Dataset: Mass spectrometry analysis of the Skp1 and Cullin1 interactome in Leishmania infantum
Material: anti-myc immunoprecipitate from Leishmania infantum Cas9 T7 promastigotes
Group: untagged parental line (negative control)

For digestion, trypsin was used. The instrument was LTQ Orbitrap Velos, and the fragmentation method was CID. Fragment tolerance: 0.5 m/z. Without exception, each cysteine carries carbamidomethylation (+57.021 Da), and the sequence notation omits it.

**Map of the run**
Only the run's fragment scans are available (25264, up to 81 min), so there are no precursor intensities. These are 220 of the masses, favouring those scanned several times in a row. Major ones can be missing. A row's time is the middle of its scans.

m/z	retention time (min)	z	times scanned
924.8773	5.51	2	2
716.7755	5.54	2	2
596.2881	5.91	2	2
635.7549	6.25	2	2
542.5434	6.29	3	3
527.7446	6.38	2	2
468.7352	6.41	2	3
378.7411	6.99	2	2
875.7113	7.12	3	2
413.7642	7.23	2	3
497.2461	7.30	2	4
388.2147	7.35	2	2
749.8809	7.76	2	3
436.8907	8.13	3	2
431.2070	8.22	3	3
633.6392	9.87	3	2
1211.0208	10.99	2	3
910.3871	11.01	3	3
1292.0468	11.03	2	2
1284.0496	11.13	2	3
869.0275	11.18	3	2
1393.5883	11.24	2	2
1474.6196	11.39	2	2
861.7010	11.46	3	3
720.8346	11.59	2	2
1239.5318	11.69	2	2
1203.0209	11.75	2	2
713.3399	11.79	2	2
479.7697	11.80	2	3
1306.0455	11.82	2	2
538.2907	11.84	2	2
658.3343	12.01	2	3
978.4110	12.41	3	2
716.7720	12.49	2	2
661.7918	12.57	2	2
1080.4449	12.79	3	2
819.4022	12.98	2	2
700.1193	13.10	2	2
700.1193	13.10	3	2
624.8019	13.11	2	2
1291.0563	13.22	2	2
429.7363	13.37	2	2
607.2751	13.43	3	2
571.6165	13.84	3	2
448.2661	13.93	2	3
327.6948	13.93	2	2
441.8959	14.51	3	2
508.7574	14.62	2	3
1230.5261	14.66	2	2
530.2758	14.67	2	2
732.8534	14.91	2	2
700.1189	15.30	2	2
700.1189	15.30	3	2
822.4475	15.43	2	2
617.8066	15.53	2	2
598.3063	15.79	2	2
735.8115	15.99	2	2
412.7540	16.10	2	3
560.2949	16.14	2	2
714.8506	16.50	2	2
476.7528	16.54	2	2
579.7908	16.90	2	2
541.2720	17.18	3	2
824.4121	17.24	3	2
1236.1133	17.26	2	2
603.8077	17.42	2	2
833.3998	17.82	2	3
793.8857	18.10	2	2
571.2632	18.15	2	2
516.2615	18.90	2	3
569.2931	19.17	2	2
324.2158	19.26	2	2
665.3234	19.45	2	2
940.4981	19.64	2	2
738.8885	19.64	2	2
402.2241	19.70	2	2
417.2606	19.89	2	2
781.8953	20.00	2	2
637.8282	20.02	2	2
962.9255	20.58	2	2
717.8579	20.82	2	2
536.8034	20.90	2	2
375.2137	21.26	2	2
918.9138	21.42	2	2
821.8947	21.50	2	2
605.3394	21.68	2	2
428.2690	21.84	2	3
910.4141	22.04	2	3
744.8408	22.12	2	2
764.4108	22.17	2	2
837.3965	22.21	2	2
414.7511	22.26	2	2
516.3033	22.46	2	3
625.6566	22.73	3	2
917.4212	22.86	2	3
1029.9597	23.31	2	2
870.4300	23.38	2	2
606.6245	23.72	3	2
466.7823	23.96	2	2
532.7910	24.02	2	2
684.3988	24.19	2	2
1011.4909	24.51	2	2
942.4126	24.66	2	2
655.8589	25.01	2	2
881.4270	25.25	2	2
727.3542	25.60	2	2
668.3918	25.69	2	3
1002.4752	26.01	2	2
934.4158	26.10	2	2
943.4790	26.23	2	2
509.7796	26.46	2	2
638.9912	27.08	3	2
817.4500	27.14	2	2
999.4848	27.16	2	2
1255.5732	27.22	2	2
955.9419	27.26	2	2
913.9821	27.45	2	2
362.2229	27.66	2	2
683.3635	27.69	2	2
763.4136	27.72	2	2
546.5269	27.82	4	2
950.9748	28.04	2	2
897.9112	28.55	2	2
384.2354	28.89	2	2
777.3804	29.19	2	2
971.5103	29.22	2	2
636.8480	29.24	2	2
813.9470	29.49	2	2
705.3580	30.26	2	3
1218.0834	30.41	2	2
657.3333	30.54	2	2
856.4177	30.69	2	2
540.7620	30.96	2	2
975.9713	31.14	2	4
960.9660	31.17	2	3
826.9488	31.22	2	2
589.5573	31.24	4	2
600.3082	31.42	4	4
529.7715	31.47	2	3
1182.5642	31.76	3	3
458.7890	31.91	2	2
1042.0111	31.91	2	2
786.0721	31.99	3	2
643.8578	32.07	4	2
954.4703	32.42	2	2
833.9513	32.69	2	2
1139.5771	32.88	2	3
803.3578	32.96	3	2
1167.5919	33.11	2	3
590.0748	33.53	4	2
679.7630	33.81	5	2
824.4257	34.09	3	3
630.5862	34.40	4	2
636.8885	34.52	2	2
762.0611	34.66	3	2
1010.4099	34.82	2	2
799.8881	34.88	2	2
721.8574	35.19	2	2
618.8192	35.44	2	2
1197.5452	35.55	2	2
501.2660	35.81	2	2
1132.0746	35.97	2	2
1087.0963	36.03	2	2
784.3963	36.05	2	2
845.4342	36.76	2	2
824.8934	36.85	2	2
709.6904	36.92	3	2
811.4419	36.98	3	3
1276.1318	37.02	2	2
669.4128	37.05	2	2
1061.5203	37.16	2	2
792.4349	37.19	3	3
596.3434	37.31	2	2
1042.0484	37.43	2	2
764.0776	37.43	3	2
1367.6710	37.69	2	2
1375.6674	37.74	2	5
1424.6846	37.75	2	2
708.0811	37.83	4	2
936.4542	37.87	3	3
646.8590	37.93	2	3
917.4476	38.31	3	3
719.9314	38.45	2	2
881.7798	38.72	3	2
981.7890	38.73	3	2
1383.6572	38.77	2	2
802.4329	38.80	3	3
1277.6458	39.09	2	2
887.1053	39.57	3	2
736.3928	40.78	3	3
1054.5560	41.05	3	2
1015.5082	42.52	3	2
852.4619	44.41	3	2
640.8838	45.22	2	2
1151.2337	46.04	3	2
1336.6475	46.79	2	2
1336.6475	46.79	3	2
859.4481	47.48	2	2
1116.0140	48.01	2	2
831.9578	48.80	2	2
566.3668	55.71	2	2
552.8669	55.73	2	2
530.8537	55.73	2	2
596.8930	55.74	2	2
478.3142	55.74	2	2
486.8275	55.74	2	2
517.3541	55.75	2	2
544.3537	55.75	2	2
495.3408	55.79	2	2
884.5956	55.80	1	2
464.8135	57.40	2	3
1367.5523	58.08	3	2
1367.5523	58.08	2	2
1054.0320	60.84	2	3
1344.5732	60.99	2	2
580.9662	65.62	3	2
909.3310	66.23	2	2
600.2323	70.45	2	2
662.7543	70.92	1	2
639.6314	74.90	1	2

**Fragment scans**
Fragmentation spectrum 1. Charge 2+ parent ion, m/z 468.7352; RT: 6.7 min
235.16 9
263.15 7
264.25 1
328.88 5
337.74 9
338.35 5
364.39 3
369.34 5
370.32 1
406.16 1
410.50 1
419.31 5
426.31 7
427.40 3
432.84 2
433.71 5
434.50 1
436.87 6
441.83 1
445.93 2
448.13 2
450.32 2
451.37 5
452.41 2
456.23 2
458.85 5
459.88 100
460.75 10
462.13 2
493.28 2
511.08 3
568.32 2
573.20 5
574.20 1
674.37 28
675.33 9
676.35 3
Plausible peptides:
  VYTM(+15.99)GPPR (very strong)
Fragment annotation:
235.16	a2+
263.15	b2+
337.74	y6++
364.39	b3+
369.34	y3+
370.32	y3+ M+1
419.31	y7++
426.31	y4+
459.88	parent-H2O++
573.20	y5+
574.20	y5+ M+1
674.37	y6+
675.33	y6+ M+1

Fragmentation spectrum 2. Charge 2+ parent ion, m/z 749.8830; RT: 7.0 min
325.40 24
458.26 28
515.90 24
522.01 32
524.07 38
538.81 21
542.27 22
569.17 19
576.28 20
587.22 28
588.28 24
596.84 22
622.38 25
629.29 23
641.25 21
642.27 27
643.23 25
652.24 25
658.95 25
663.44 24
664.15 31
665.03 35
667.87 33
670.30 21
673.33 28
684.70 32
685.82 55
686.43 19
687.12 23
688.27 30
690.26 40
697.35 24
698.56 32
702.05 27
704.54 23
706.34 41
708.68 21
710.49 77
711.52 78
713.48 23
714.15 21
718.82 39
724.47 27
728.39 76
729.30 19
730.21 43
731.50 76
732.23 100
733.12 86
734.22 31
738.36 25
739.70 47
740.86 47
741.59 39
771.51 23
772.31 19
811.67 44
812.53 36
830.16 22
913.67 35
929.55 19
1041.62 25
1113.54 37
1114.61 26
Plausible peptides:
  (+42.01)-SAQEETTPARPAAK (very strong)
Fragment annotation:
458.26	b4+
542.27	y5+
569.17	b5-H2O+
587.22	b5+
670.30	b6-H2O+
688.27	b6+
710.49	y7+
771.51	b7-H2O+
811.67	y8+
1041.62	y10+
1113.54	b10+
1114.61	b10+ M+1

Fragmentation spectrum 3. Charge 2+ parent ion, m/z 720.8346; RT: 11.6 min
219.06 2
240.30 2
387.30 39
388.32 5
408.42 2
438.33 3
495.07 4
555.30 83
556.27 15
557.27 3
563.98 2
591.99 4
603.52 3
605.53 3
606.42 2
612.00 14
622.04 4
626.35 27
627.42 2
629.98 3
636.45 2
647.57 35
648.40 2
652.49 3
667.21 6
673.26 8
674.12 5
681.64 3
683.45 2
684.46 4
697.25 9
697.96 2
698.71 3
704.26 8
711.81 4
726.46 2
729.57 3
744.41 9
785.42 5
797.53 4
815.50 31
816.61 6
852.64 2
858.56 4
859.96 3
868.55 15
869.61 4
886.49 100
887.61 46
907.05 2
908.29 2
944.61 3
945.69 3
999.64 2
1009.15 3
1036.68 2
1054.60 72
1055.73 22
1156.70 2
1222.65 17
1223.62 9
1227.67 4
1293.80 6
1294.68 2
Plausible peptides:
  AAAAASDGEAAPAPAAE (very strong)
Fragment annotation:
387.30	y4+
388.32	y4+ M+1
555.30	y6+
556.27	y6+ M+1
626.35	y7+
627.42	y7+ M+1
697.25	y8+
726.46	b9-H2O+
744.41	b9+
797.53	b10-H2O+
815.50	b10+
816.61	b10+ M+1
858.56	a11+
868.55	b11-H2O+
869.61	b11-H2O+ M+1
886.49	b11+
887.61	b11+ M+1
1054.60	b13+
1055.73	b13+ M+1
1156.70	y13+
1222.65	b15+
1223.62	b15+ M+1
1227.67	y14+
1293.80	b16+
1294.68	b16+ M+1

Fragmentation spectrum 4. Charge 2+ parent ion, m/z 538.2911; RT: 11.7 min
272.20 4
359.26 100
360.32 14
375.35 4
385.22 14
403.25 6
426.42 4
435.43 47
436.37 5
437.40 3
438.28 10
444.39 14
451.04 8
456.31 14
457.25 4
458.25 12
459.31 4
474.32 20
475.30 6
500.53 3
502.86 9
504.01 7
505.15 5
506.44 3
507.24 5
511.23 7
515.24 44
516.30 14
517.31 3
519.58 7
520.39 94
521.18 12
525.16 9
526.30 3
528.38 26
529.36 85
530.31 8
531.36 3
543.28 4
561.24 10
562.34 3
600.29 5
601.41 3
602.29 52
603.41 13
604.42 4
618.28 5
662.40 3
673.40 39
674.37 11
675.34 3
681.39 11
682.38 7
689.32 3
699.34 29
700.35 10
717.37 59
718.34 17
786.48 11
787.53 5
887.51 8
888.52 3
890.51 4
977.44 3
Plausible peptides:
  TSTLASGVPSR (very strong)
Fragment annotation:
272.20	b3-H2O+
359.26	y3+
360.32	y3+ M+1
385.22	b4-H2O+
403.25	b4+
435.43	y9-H2O++
444.39	y9++
456.31	b5-H2O+
457.25	b5-H2O+ M+1
458.25	y4+
459.31	y4+ M+1
474.32	b5+
475.30	b5+ M+1
515.24	y5+
516.30	y5+ M+1
529.36	parent-H2O++
543.28	b6-H2O+
561.24	b6+
562.34	b6+ M+1
600.29	b7-H2O+
602.29	y6+
603.41	y6+ M+1
618.28	b7+
673.40	y7+
674.37	y7+ M+1
699.34	b8-H2O+
700.35	b8-H2O+ M+1
717.37	b8+
718.34	b8+ M+1
786.48	y8+
787.53	y8+ M+1
887.51	y9+
888.52	y9+ M+1

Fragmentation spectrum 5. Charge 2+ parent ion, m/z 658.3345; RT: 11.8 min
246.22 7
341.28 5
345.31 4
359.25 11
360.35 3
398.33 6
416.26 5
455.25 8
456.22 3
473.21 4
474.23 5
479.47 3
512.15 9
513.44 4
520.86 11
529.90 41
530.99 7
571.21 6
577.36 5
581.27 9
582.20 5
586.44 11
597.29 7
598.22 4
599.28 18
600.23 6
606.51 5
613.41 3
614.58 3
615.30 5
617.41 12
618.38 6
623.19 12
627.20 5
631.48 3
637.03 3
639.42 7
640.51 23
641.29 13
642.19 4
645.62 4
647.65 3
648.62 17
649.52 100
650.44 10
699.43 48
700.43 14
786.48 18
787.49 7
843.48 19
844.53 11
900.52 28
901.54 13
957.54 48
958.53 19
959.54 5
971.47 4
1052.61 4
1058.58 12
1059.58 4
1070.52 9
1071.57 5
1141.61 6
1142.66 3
Plausible peptides:
  SGLTGGGSPQEVAR (very strong)
Fragment annotation:
246.22	y2+
341.28	b4-H2O+
345.31	y3+
359.25	b4+
360.35	b4+ M+1
398.33	b5-H2O+
416.26	b5+
455.25	b6-H2O+
473.21	b6+
474.23	y4+
479.47	y10++
520.86	y11-H2O++
529.90	y11++
586.44	y12++
599.28	b8-H2O+
600.23	b8-H2O+ M+1
617.41	b8+
618.38	b8+ M+1
649.52	parent-H2O++
699.43	y6+
700.43	y6+ M+1
786.48	y7+
787.49	y7+ M+1
843.48	y8+
844.53	y8+ M+1
900.52	y9+
901.54	y9+ M+1
957.54	y10+
958.53	y10+ M+1
971.47	b11+
1052.61	b12-H2O+
1058.58	y11+
1059.58	y11+ M+1
1070.52	b12+
1071.57	b12+ M+1
1141.61	b13+
1142.66	b13+ M+1

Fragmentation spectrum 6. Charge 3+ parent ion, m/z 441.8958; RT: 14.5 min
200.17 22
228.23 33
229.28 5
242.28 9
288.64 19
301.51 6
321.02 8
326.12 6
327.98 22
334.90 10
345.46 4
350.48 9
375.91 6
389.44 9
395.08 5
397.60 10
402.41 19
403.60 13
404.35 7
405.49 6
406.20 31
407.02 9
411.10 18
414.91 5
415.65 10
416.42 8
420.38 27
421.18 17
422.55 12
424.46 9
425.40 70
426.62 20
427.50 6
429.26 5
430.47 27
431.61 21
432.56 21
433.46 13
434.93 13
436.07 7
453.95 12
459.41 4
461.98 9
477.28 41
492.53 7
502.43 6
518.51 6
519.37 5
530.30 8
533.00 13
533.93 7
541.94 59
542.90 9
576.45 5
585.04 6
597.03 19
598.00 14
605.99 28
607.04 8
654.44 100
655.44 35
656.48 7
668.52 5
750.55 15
Plausible peptides:
  IKFEM(+15.99)EQNLR (very strong)
Fragment annotation:
242.28	b2+
397.60	b6++
402.41	y3+
461.98	b7++
530.30	y4+
541.94	y8++
605.99	y9++

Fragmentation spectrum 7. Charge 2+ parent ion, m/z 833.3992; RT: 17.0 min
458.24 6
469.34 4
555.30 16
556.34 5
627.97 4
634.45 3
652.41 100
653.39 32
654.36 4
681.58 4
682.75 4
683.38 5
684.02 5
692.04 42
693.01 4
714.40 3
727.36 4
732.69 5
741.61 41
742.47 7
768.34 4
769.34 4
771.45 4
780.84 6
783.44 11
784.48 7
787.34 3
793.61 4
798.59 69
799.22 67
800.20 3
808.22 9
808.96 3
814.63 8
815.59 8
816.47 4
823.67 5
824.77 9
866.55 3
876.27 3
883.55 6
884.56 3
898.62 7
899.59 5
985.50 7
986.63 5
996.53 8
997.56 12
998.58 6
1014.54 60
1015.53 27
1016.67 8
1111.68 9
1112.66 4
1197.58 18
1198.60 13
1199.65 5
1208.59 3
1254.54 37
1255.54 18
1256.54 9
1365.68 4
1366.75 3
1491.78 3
Plausible peptides:
  AIVQGPDSDMPPPGER (very strong)
Fragment annotation:
458.24	y4+
469.34	b5+
555.30	y5+
556.34	y5+ M+1
627.97	y12++
634.45	y6-H2O+
652.41	y6+
653.39	y6+ M+1
692.04	y13++
741.61	y14++
768.34	b8+
783.44	y7+
784.48	y7+ M+1
824.77	parent-H2O++
883.55	b9+
884.56	b9+ M+1
985.50	y9+
986.63	y9+ M+1
996.53	b10-H2O+
997.56	b10-NH3+
998.58	b10-NH3+ M+1
1014.54	b10+
1015.53	b10+ M+1
1111.68	b11+
1112.66	b11+ M+1
1197.58	y11+
1198.60	y11+ M+1
1208.59	b12+
1254.54	y12+
1255.54	y12+ M+1
1365.68	y13-NH3+
1366.75	y13-NH3+ M+1
1491.78	b15+

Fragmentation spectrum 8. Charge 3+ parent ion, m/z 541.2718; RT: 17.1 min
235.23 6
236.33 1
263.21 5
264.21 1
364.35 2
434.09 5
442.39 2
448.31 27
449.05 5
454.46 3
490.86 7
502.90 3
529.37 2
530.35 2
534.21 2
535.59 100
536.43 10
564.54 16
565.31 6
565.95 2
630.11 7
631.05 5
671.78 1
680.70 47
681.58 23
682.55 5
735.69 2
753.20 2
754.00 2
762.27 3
Plausible peptides:
  VYTMGPPREELSSR (strong)
Fragment annotation:
235.23	a2+
263.21	b2+
448.31	y12-H2O+++ or y12-NH3+++
564.54	y10++
630.11	y11++
680.70	y12++ or b12++
762.27	y13++

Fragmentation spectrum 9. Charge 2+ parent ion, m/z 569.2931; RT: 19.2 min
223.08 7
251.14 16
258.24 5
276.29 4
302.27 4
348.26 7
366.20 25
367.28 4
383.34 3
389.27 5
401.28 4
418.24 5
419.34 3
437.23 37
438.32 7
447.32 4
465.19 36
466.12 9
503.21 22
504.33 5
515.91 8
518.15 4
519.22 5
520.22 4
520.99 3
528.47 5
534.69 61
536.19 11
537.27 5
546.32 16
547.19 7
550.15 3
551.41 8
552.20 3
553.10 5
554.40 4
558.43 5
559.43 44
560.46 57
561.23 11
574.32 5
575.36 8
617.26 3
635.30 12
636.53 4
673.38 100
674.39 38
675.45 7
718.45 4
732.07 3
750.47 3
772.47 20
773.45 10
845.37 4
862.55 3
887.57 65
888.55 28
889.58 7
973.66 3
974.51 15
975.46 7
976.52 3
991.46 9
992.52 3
Plausible peptides:
  YSDVVANLEK (very strong)
Fragment annotation:
223.08	a2+
251.14	b2+
258.24	y2-H2O+
276.29	y2+
348.26	b3-H2O+
366.20	b3+
367.28	b3+ M+1
389.27	y3+
437.23	a4+
447.32	b4-H2O+
465.19	b4+
466.12	b4+ M+1
503.21	y4+
504.33	y4+ M+1
546.32	b5-H2O+
547.19	b5-H2O+ M+1
560.46	parent-H2O++
574.32	y5+
617.26	b6-H2O+
635.30	b6+
673.38	y6+
674.39	y6+ M+1
772.47	y7+
773.45	y7+ M+1
845.37	b8-NH3+
862.55	b8+
887.57	y8+
888.55	y8+ M+1
974.51	y9+
975.46	y9+ M+1
991.46	b9+
992.52	b9+ M+1

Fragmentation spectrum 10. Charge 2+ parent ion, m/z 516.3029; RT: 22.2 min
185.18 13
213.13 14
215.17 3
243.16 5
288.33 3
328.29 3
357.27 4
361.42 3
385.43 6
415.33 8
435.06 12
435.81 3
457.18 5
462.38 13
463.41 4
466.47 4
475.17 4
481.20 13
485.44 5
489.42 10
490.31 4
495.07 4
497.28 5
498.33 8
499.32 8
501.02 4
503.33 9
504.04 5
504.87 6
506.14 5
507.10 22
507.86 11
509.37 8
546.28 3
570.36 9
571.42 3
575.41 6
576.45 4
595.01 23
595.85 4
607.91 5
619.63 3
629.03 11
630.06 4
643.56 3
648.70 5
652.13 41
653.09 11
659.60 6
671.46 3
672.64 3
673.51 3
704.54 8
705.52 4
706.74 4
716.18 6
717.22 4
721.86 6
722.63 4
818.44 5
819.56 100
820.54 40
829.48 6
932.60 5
Plausible peptides:
  VLDELTLTK (very strong)
Fragment annotation:
185.18	a2+
213.13	b2+
328.29	b3+
361.42	y3+
462.38	y4+
463.41	y4+ M+1
570.36	b5+
571.42	b5+ M+1
575.41	y5+
671.46	b6+
704.54	y6+
705.52	y6+ M+1
819.56	y7+
820.54	y7+ M+1
932.60	y8+

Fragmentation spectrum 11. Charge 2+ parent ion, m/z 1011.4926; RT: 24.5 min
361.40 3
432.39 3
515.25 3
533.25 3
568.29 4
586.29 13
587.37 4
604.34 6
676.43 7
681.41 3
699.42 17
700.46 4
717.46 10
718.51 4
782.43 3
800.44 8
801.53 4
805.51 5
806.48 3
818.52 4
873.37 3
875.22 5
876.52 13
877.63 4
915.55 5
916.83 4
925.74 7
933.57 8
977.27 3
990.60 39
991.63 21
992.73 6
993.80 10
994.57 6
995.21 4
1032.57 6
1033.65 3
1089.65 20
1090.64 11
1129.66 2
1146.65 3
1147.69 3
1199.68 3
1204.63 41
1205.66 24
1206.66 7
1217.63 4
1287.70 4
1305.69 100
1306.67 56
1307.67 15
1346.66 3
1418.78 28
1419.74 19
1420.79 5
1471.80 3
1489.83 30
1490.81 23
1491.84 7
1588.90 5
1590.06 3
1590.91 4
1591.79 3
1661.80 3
Plausible peptides:
  TATCVAITDVNAEDEATLK (very strong)
Fragment annotation:
361.40	y3+
432.39	y4+
515.25	b5-H2O+
533.25	b5+
586.29	b6-H2O+
604.34	b6+
676.43	y6+
699.42	b7-H2O+
717.46	b7+
718.51	b7+ M+1
800.44	b8-H2O+
801.53	b8-H2O+ M+1
805.51	y7+
806.48	y7+ M+1
818.52	b8+
875.22	y16++
876.52	y8+
877.63	y8+ M+1
915.55	b9-H2O+
925.74	y17++
933.57	b9+
990.60	y9+
991.63	y9+ M+1
1032.57	b10+
1033.65	b10+ M+1
1089.65	y10+
1090.64	y10+ M+1
1129.66	b11-NH3+
1146.65	b11+
1147.69	b11+ M+1
1199.68	b12-H2O+
1204.63	y11+
1205.66	y11+ M+1
1217.63	b12+
1287.70	y12-H2O+
1305.69	y12+
1306.67	y12+ M+1
1346.66	b13+
1418.78	y13+
1419.74	y13+ M+1
1471.80	y14-H2O+
1489.83	y14+
1490.81	y14+ M+1
1588.90	y15+
1590.06	y15+ M+1
1590.91	b15+
1591.79	b15+ M+1
1661.80	b16+

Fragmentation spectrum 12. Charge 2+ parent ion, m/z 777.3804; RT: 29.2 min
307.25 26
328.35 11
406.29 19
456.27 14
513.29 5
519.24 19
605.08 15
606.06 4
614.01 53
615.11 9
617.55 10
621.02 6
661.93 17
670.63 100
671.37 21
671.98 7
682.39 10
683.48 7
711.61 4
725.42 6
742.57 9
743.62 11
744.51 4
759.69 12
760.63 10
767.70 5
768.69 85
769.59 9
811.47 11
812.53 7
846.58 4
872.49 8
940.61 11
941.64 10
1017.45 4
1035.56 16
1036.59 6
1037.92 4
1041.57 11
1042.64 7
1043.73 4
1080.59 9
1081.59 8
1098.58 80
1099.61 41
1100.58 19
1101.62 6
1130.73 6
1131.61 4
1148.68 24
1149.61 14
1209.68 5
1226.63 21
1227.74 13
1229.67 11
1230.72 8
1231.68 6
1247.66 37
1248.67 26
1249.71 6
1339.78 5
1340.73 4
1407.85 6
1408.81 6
Plausible peptides:
  DVLQGTEEYLVCK (very strong)
Fragment annotation:
307.25	y2+
328.35	b3+
406.29	y3+
456.27	b4+
513.29	b5+
519.24	y4+
605.08	y10-H2O++
614.01	y10++
670.63	y11++
682.39	y5+
725.42	b7-H2O+
768.69	parent-H2O++
811.47	y6+
812.53	y6+ M+1
872.49	b8+
940.61	y7+
1017.45	b9-H2O+
1035.56	b9+
1036.59	b9+ M+1
1041.57	y8+
1042.64	y8+ M+1
1080.59	y9-H2O+
1098.58	y9+
1099.61	y9+ M+1
1130.73	b10-H2O+
1148.68	b10+
1149.61	b10+ M+1
1209.68	y10-NH3+
1226.63	y10+
1227.74	y10+ M+1
1229.67	b11-H2O+
1247.66	b11+
1248.67	b11+ M+1
1339.78	y11+
1340.73	y11+ M+1
1407.85	b12+
1408.81	b12+ M+1

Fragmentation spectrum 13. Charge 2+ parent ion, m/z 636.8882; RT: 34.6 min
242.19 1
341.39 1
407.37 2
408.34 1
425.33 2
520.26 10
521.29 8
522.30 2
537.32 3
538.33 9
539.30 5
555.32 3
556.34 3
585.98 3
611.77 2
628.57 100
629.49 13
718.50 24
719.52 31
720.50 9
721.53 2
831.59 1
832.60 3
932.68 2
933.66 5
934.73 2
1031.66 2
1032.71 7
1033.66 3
Plausible peptides:
  QIVTIPSFIVR (strong)
Fragment annotation:
425.33	b4-NH3+
537.32	b5-H2O+
538.33	b5-NH3+
555.32	b5+
718.50	y6+

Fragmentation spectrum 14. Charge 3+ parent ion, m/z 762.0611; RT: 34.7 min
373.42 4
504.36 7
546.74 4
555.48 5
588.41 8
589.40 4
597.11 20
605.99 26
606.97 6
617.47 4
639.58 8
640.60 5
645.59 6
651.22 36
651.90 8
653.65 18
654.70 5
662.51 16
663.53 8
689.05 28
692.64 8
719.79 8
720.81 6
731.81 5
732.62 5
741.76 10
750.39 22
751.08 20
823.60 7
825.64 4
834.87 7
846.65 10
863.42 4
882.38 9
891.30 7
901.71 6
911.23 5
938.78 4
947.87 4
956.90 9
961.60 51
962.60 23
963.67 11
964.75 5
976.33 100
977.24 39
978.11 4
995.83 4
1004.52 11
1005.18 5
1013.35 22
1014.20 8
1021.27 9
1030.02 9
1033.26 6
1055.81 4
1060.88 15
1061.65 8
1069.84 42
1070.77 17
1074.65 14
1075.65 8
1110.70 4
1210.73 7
Plausible peptides:
  IITHPNFN(+0.98)GNTLDNDIMLIK (strong)
Fragment annotation:
373.42	y3+
504.36	y4+
555.48	b10++
588.41	y10++
597.11	b11-H2O++
605.99	b11++
617.47	y5+
645.59	y11++
662.51	b12++
732.62	y6+
823.60	b7+
846.65	y7+
891.30	b16++
956.90	b17++
961.60	y8+
962.60	y8+ M+1
1013.35	b18++
1060.88	b19-H2O++
1069.84	b19++
1074.65	y9+
1075.65	y9+ M+1
1210.73	b11+

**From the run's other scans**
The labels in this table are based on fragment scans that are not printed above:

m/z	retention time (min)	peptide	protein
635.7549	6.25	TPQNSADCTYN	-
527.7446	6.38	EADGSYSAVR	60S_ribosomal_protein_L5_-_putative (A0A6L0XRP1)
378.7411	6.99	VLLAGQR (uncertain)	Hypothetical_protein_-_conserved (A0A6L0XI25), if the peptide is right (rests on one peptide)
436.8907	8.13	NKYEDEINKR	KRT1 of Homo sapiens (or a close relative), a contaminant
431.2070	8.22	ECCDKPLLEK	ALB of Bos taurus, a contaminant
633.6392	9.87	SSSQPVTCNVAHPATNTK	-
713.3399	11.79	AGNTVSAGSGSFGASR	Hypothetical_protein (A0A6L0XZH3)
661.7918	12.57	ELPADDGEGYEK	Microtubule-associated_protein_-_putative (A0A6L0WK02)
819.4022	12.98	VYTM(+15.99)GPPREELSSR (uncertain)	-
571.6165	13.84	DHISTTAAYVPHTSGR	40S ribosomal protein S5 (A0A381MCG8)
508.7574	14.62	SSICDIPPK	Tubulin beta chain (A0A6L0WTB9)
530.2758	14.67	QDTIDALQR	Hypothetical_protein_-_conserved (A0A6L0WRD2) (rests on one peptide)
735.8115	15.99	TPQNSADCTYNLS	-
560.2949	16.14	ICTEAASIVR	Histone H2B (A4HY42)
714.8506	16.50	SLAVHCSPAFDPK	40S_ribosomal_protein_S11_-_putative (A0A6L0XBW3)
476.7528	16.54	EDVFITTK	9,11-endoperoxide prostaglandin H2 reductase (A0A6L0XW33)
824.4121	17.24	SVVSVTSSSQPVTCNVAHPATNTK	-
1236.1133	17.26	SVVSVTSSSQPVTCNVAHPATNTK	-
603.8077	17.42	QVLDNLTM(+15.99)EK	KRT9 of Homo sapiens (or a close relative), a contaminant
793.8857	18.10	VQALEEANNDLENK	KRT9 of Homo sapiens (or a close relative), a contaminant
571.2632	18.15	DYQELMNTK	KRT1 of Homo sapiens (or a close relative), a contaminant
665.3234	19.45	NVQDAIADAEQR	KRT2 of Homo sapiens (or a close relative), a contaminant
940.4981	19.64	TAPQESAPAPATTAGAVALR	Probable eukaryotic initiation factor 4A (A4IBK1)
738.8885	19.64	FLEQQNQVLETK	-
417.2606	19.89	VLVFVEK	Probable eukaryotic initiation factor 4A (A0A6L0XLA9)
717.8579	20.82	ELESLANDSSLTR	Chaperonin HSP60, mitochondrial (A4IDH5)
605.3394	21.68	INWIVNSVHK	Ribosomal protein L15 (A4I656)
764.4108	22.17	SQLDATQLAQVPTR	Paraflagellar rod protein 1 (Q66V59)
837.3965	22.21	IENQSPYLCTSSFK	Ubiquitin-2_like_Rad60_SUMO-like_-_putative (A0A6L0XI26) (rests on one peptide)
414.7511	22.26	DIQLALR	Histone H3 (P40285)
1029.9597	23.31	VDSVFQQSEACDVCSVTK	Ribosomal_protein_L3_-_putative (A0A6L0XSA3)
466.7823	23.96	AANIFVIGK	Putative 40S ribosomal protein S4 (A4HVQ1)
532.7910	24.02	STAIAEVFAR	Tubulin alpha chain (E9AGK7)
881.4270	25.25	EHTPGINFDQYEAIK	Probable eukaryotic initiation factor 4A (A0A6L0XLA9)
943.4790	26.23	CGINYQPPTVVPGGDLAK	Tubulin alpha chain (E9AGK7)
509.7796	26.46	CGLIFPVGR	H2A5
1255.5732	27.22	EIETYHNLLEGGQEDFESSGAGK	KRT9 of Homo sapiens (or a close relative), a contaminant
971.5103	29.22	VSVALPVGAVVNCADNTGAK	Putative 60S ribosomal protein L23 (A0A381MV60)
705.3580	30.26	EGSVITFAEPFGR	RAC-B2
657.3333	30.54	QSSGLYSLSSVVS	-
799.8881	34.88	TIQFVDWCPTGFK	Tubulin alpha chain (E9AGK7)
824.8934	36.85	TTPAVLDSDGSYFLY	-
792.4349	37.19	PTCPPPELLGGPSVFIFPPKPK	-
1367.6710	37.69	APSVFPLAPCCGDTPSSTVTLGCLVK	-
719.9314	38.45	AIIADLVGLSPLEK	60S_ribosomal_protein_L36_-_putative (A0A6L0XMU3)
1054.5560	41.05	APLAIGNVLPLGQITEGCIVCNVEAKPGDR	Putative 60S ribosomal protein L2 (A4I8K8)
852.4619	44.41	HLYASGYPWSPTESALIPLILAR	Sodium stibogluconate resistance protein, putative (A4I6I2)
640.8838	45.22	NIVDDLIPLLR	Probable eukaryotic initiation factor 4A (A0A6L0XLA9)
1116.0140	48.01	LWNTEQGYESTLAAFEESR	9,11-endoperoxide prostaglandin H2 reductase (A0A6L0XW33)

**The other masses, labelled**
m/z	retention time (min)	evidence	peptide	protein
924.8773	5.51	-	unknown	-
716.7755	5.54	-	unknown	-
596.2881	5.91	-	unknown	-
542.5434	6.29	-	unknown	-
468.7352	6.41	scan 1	VYTM(+15.99)GPPR	-
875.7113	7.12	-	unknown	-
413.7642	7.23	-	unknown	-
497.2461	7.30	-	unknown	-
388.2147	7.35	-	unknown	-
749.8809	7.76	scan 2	(+42.01)-SAQEETTPARPAAK	Nuclear_segregation_protein_-_putative (A0A6L0XL78)
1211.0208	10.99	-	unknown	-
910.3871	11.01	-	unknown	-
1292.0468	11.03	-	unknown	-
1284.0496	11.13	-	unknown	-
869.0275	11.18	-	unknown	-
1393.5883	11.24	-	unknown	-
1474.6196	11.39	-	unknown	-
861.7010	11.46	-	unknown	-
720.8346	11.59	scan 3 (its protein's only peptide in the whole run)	AAAAASDGEAAPAPAAE	40S_ribosomal_protein_S10_-_putative (A0A6L0Y1I8) (rests on one peptide)
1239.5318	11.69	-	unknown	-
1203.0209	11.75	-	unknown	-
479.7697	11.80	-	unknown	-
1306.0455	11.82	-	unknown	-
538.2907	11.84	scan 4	TSTLASGVPSR	-
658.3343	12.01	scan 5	SGLTGGGSPQEVAR	Tetratricopeptide_repeat_-_putative (A0A6L0XCD5)
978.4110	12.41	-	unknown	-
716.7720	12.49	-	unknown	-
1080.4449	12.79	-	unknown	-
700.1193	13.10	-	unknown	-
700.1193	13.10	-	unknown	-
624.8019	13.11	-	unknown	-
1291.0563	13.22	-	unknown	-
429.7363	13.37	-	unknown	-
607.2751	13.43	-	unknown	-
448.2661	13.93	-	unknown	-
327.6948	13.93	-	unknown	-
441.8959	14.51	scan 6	IKFEM(+15.99)EQNLR	KRT9 of Homo sapiens (or a close relative), a contaminant
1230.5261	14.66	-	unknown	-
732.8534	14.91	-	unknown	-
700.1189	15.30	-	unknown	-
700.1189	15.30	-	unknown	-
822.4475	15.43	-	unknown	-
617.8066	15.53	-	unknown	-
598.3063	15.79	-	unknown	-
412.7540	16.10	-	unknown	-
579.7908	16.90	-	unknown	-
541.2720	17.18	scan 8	VYTMGPPREELSSR	-
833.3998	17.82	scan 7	AIVQGPDSDMPPPGER	Probable eukaryotic initiation factor 4A (A0A6L0XLA9)
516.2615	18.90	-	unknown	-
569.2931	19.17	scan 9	YSDVVANLEK	60S_ribosomal_protein_L13a_-_putative (A0A6L0XZU4)
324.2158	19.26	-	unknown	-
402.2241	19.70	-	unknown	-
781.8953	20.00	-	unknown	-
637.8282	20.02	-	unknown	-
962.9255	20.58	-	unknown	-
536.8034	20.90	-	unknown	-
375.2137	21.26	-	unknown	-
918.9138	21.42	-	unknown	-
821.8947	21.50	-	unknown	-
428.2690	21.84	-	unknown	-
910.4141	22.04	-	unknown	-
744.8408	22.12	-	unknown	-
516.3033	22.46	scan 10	VLDELTLTK	KRT10 of Homo sapiens (or a close relative), a contaminant
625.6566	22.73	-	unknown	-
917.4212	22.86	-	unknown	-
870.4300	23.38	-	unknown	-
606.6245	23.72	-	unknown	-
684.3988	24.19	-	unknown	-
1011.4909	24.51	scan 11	TATCVAITDVNAEDEATLK	60S ribosomal protein L7a (A4HT78)
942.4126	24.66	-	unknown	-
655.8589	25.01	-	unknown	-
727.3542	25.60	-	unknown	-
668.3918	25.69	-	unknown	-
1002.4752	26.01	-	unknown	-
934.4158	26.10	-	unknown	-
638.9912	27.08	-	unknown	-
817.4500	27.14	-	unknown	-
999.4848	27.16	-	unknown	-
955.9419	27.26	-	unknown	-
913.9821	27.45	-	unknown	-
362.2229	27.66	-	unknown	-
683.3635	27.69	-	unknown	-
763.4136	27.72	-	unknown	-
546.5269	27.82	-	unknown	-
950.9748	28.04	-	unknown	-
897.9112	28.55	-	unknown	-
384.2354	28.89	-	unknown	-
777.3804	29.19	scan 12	DVLQGTEEYLVCK	-
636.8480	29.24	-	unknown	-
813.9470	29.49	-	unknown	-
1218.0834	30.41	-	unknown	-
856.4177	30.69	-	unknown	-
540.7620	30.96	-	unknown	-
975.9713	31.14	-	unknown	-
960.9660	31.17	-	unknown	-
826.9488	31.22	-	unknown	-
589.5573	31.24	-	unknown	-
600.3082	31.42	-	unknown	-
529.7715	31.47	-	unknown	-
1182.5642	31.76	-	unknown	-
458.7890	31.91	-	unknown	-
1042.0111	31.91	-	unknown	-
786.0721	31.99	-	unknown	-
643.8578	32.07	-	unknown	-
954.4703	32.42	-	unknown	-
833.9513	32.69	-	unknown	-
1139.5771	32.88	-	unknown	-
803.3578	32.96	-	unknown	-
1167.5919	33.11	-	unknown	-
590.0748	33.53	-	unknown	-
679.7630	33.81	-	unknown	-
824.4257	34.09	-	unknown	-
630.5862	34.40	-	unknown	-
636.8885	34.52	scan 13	QIVTIPSFIVR	Small ribosomal subunit protein uS4 (A0A6L0XRV2)
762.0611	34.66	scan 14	IITHPNFN(+0.98)GNTLDNDIMLIK	Trypsin (P00761) of Sus scrofa, a contaminant
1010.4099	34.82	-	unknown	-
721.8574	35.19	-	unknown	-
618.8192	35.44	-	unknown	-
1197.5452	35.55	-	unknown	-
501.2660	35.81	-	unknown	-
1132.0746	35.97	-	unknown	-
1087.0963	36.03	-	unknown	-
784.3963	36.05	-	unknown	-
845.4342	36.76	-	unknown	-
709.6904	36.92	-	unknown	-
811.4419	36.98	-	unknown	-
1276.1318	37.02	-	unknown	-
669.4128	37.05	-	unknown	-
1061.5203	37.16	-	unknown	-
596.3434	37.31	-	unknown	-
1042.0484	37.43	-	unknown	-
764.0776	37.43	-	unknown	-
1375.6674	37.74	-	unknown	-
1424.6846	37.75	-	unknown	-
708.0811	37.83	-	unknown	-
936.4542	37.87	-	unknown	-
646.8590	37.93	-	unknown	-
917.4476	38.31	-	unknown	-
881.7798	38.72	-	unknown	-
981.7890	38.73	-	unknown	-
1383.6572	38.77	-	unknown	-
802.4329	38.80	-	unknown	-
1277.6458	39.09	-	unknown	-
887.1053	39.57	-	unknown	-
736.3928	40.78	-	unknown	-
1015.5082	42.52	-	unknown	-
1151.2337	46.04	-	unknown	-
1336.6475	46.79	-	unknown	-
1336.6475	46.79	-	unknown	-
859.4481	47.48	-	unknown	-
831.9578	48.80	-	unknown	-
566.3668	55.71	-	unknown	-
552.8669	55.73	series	likely a PEG-type polymer or detergent, one of a series 44.026 Da apart in neutral mass	-
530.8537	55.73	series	likely a PEG-type polymer or detergent, one of a series 44.026 Da apart in neutral mass	-
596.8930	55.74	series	likely a PEG-type polymer or detergent, one of a series 44.026 Da apart in neutral mass	-
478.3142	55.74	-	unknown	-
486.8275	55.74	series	likely a PEG-type polymer or detergent, one of a series 44.026 Da apart in neutral mass	-
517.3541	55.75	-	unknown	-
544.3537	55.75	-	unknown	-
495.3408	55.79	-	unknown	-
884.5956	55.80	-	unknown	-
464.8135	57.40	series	likely a PEG-type polymer or detergent, one of a series 44.026 Da apart in neutral mass	-
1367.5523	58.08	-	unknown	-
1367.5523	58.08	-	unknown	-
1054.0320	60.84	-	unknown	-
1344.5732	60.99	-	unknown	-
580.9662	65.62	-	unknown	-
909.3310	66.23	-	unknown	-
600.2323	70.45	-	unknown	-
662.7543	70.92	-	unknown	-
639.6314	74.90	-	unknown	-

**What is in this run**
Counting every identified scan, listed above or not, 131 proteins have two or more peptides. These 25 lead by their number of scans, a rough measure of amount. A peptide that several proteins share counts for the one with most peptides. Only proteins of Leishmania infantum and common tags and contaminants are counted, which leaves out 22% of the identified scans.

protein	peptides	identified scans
Trypsin (P00761, Sus scrofa), a common contaminant	14	63
Tubulin beta chain (LINF_080017700, A0A6L0WTB9)	23	52
Keratin, type II cytoskeletal 1 (KRT1, P04264, Homo sapiens), a common contaminant	21	46
Tubulin alpha chain (LINJ_13_1460, E9AGK7)	13	30
Keratin, type I cytoskeletal 10 (KRT10, P13645, Homo sapiens), a common contaminant	20	27
Probable eukaryotic initiation factor 4A (LINF_320009100, A0A6L0XLA9)	17	27
Keratin, type I cytoskeletal 9 (KRT9, P35527, Homo sapiens), a common contaminant	18	26
Oxidoreductase_-_putative (LINF_360050900, A0A6L0Y2L2)	12	24
9,11-endoperoxide prostaglandin H2 reductase (LINF_310029700, A0A6L0XW33)	13	20
Keratin, type II cytoskeletal 2 epidermal (KRT2, P35908, Homo sapiens), a common contaminant	16	19
Probable eukaryotic initiation factor 4A (LINJ_35_3150, A4IBK1)	16	18
Tetratricopeptide_repeat_-_putative (LINF_210010900, A0A6L0XCD5)	12	16
Albumin (ALB, P02769, Bos taurus), a common contaminant	10	16
Ribosomal_protein_L3_-_putative (LINF_320038800, A0A6L0XSA3)	9	13
Small ribosomal subunit protein uS4 (LINF_070012400, A0A6L0XRV2)	9	13
Small ribosomal subunit protein eS1B (LinJ35.0510, A4IAU1) (or a close relative)	7	11
Dihydrolipoamide acetyltransferase component of pyruvate dehydrogenase complex (LINF_050006700, A0A6L0WHQ2)	8	10
Hypothetical_protein_-_conserved (LINF_340013300, A0A6L0XYQ8)	7	9
Putative 40S ribosomal protein S4 (LINJ_13_1130, A4HVQ1)	6	9
adenylate cyclase (RAC-B2, A4HX85)	8	8
60S ribosomal protein L6 (LINF_150018200, A0A6L0WWK5)	6	7
Alanine--tRNA ligase (LINF_220021600, A0A6L0XDT5)	5	7
Keratin, type I cytoskeletal 14 (KRT14, P02533, Homo sapiens), a common contaminant	6	6
U3 small nucleolar RNA-associated protein 6 N-terminal domain-containing protein (LINJ_35_1980, A4IB97)	6	6
Elongation factor 1-alpha (LINJ_17_0110, E9AGP5)	6	6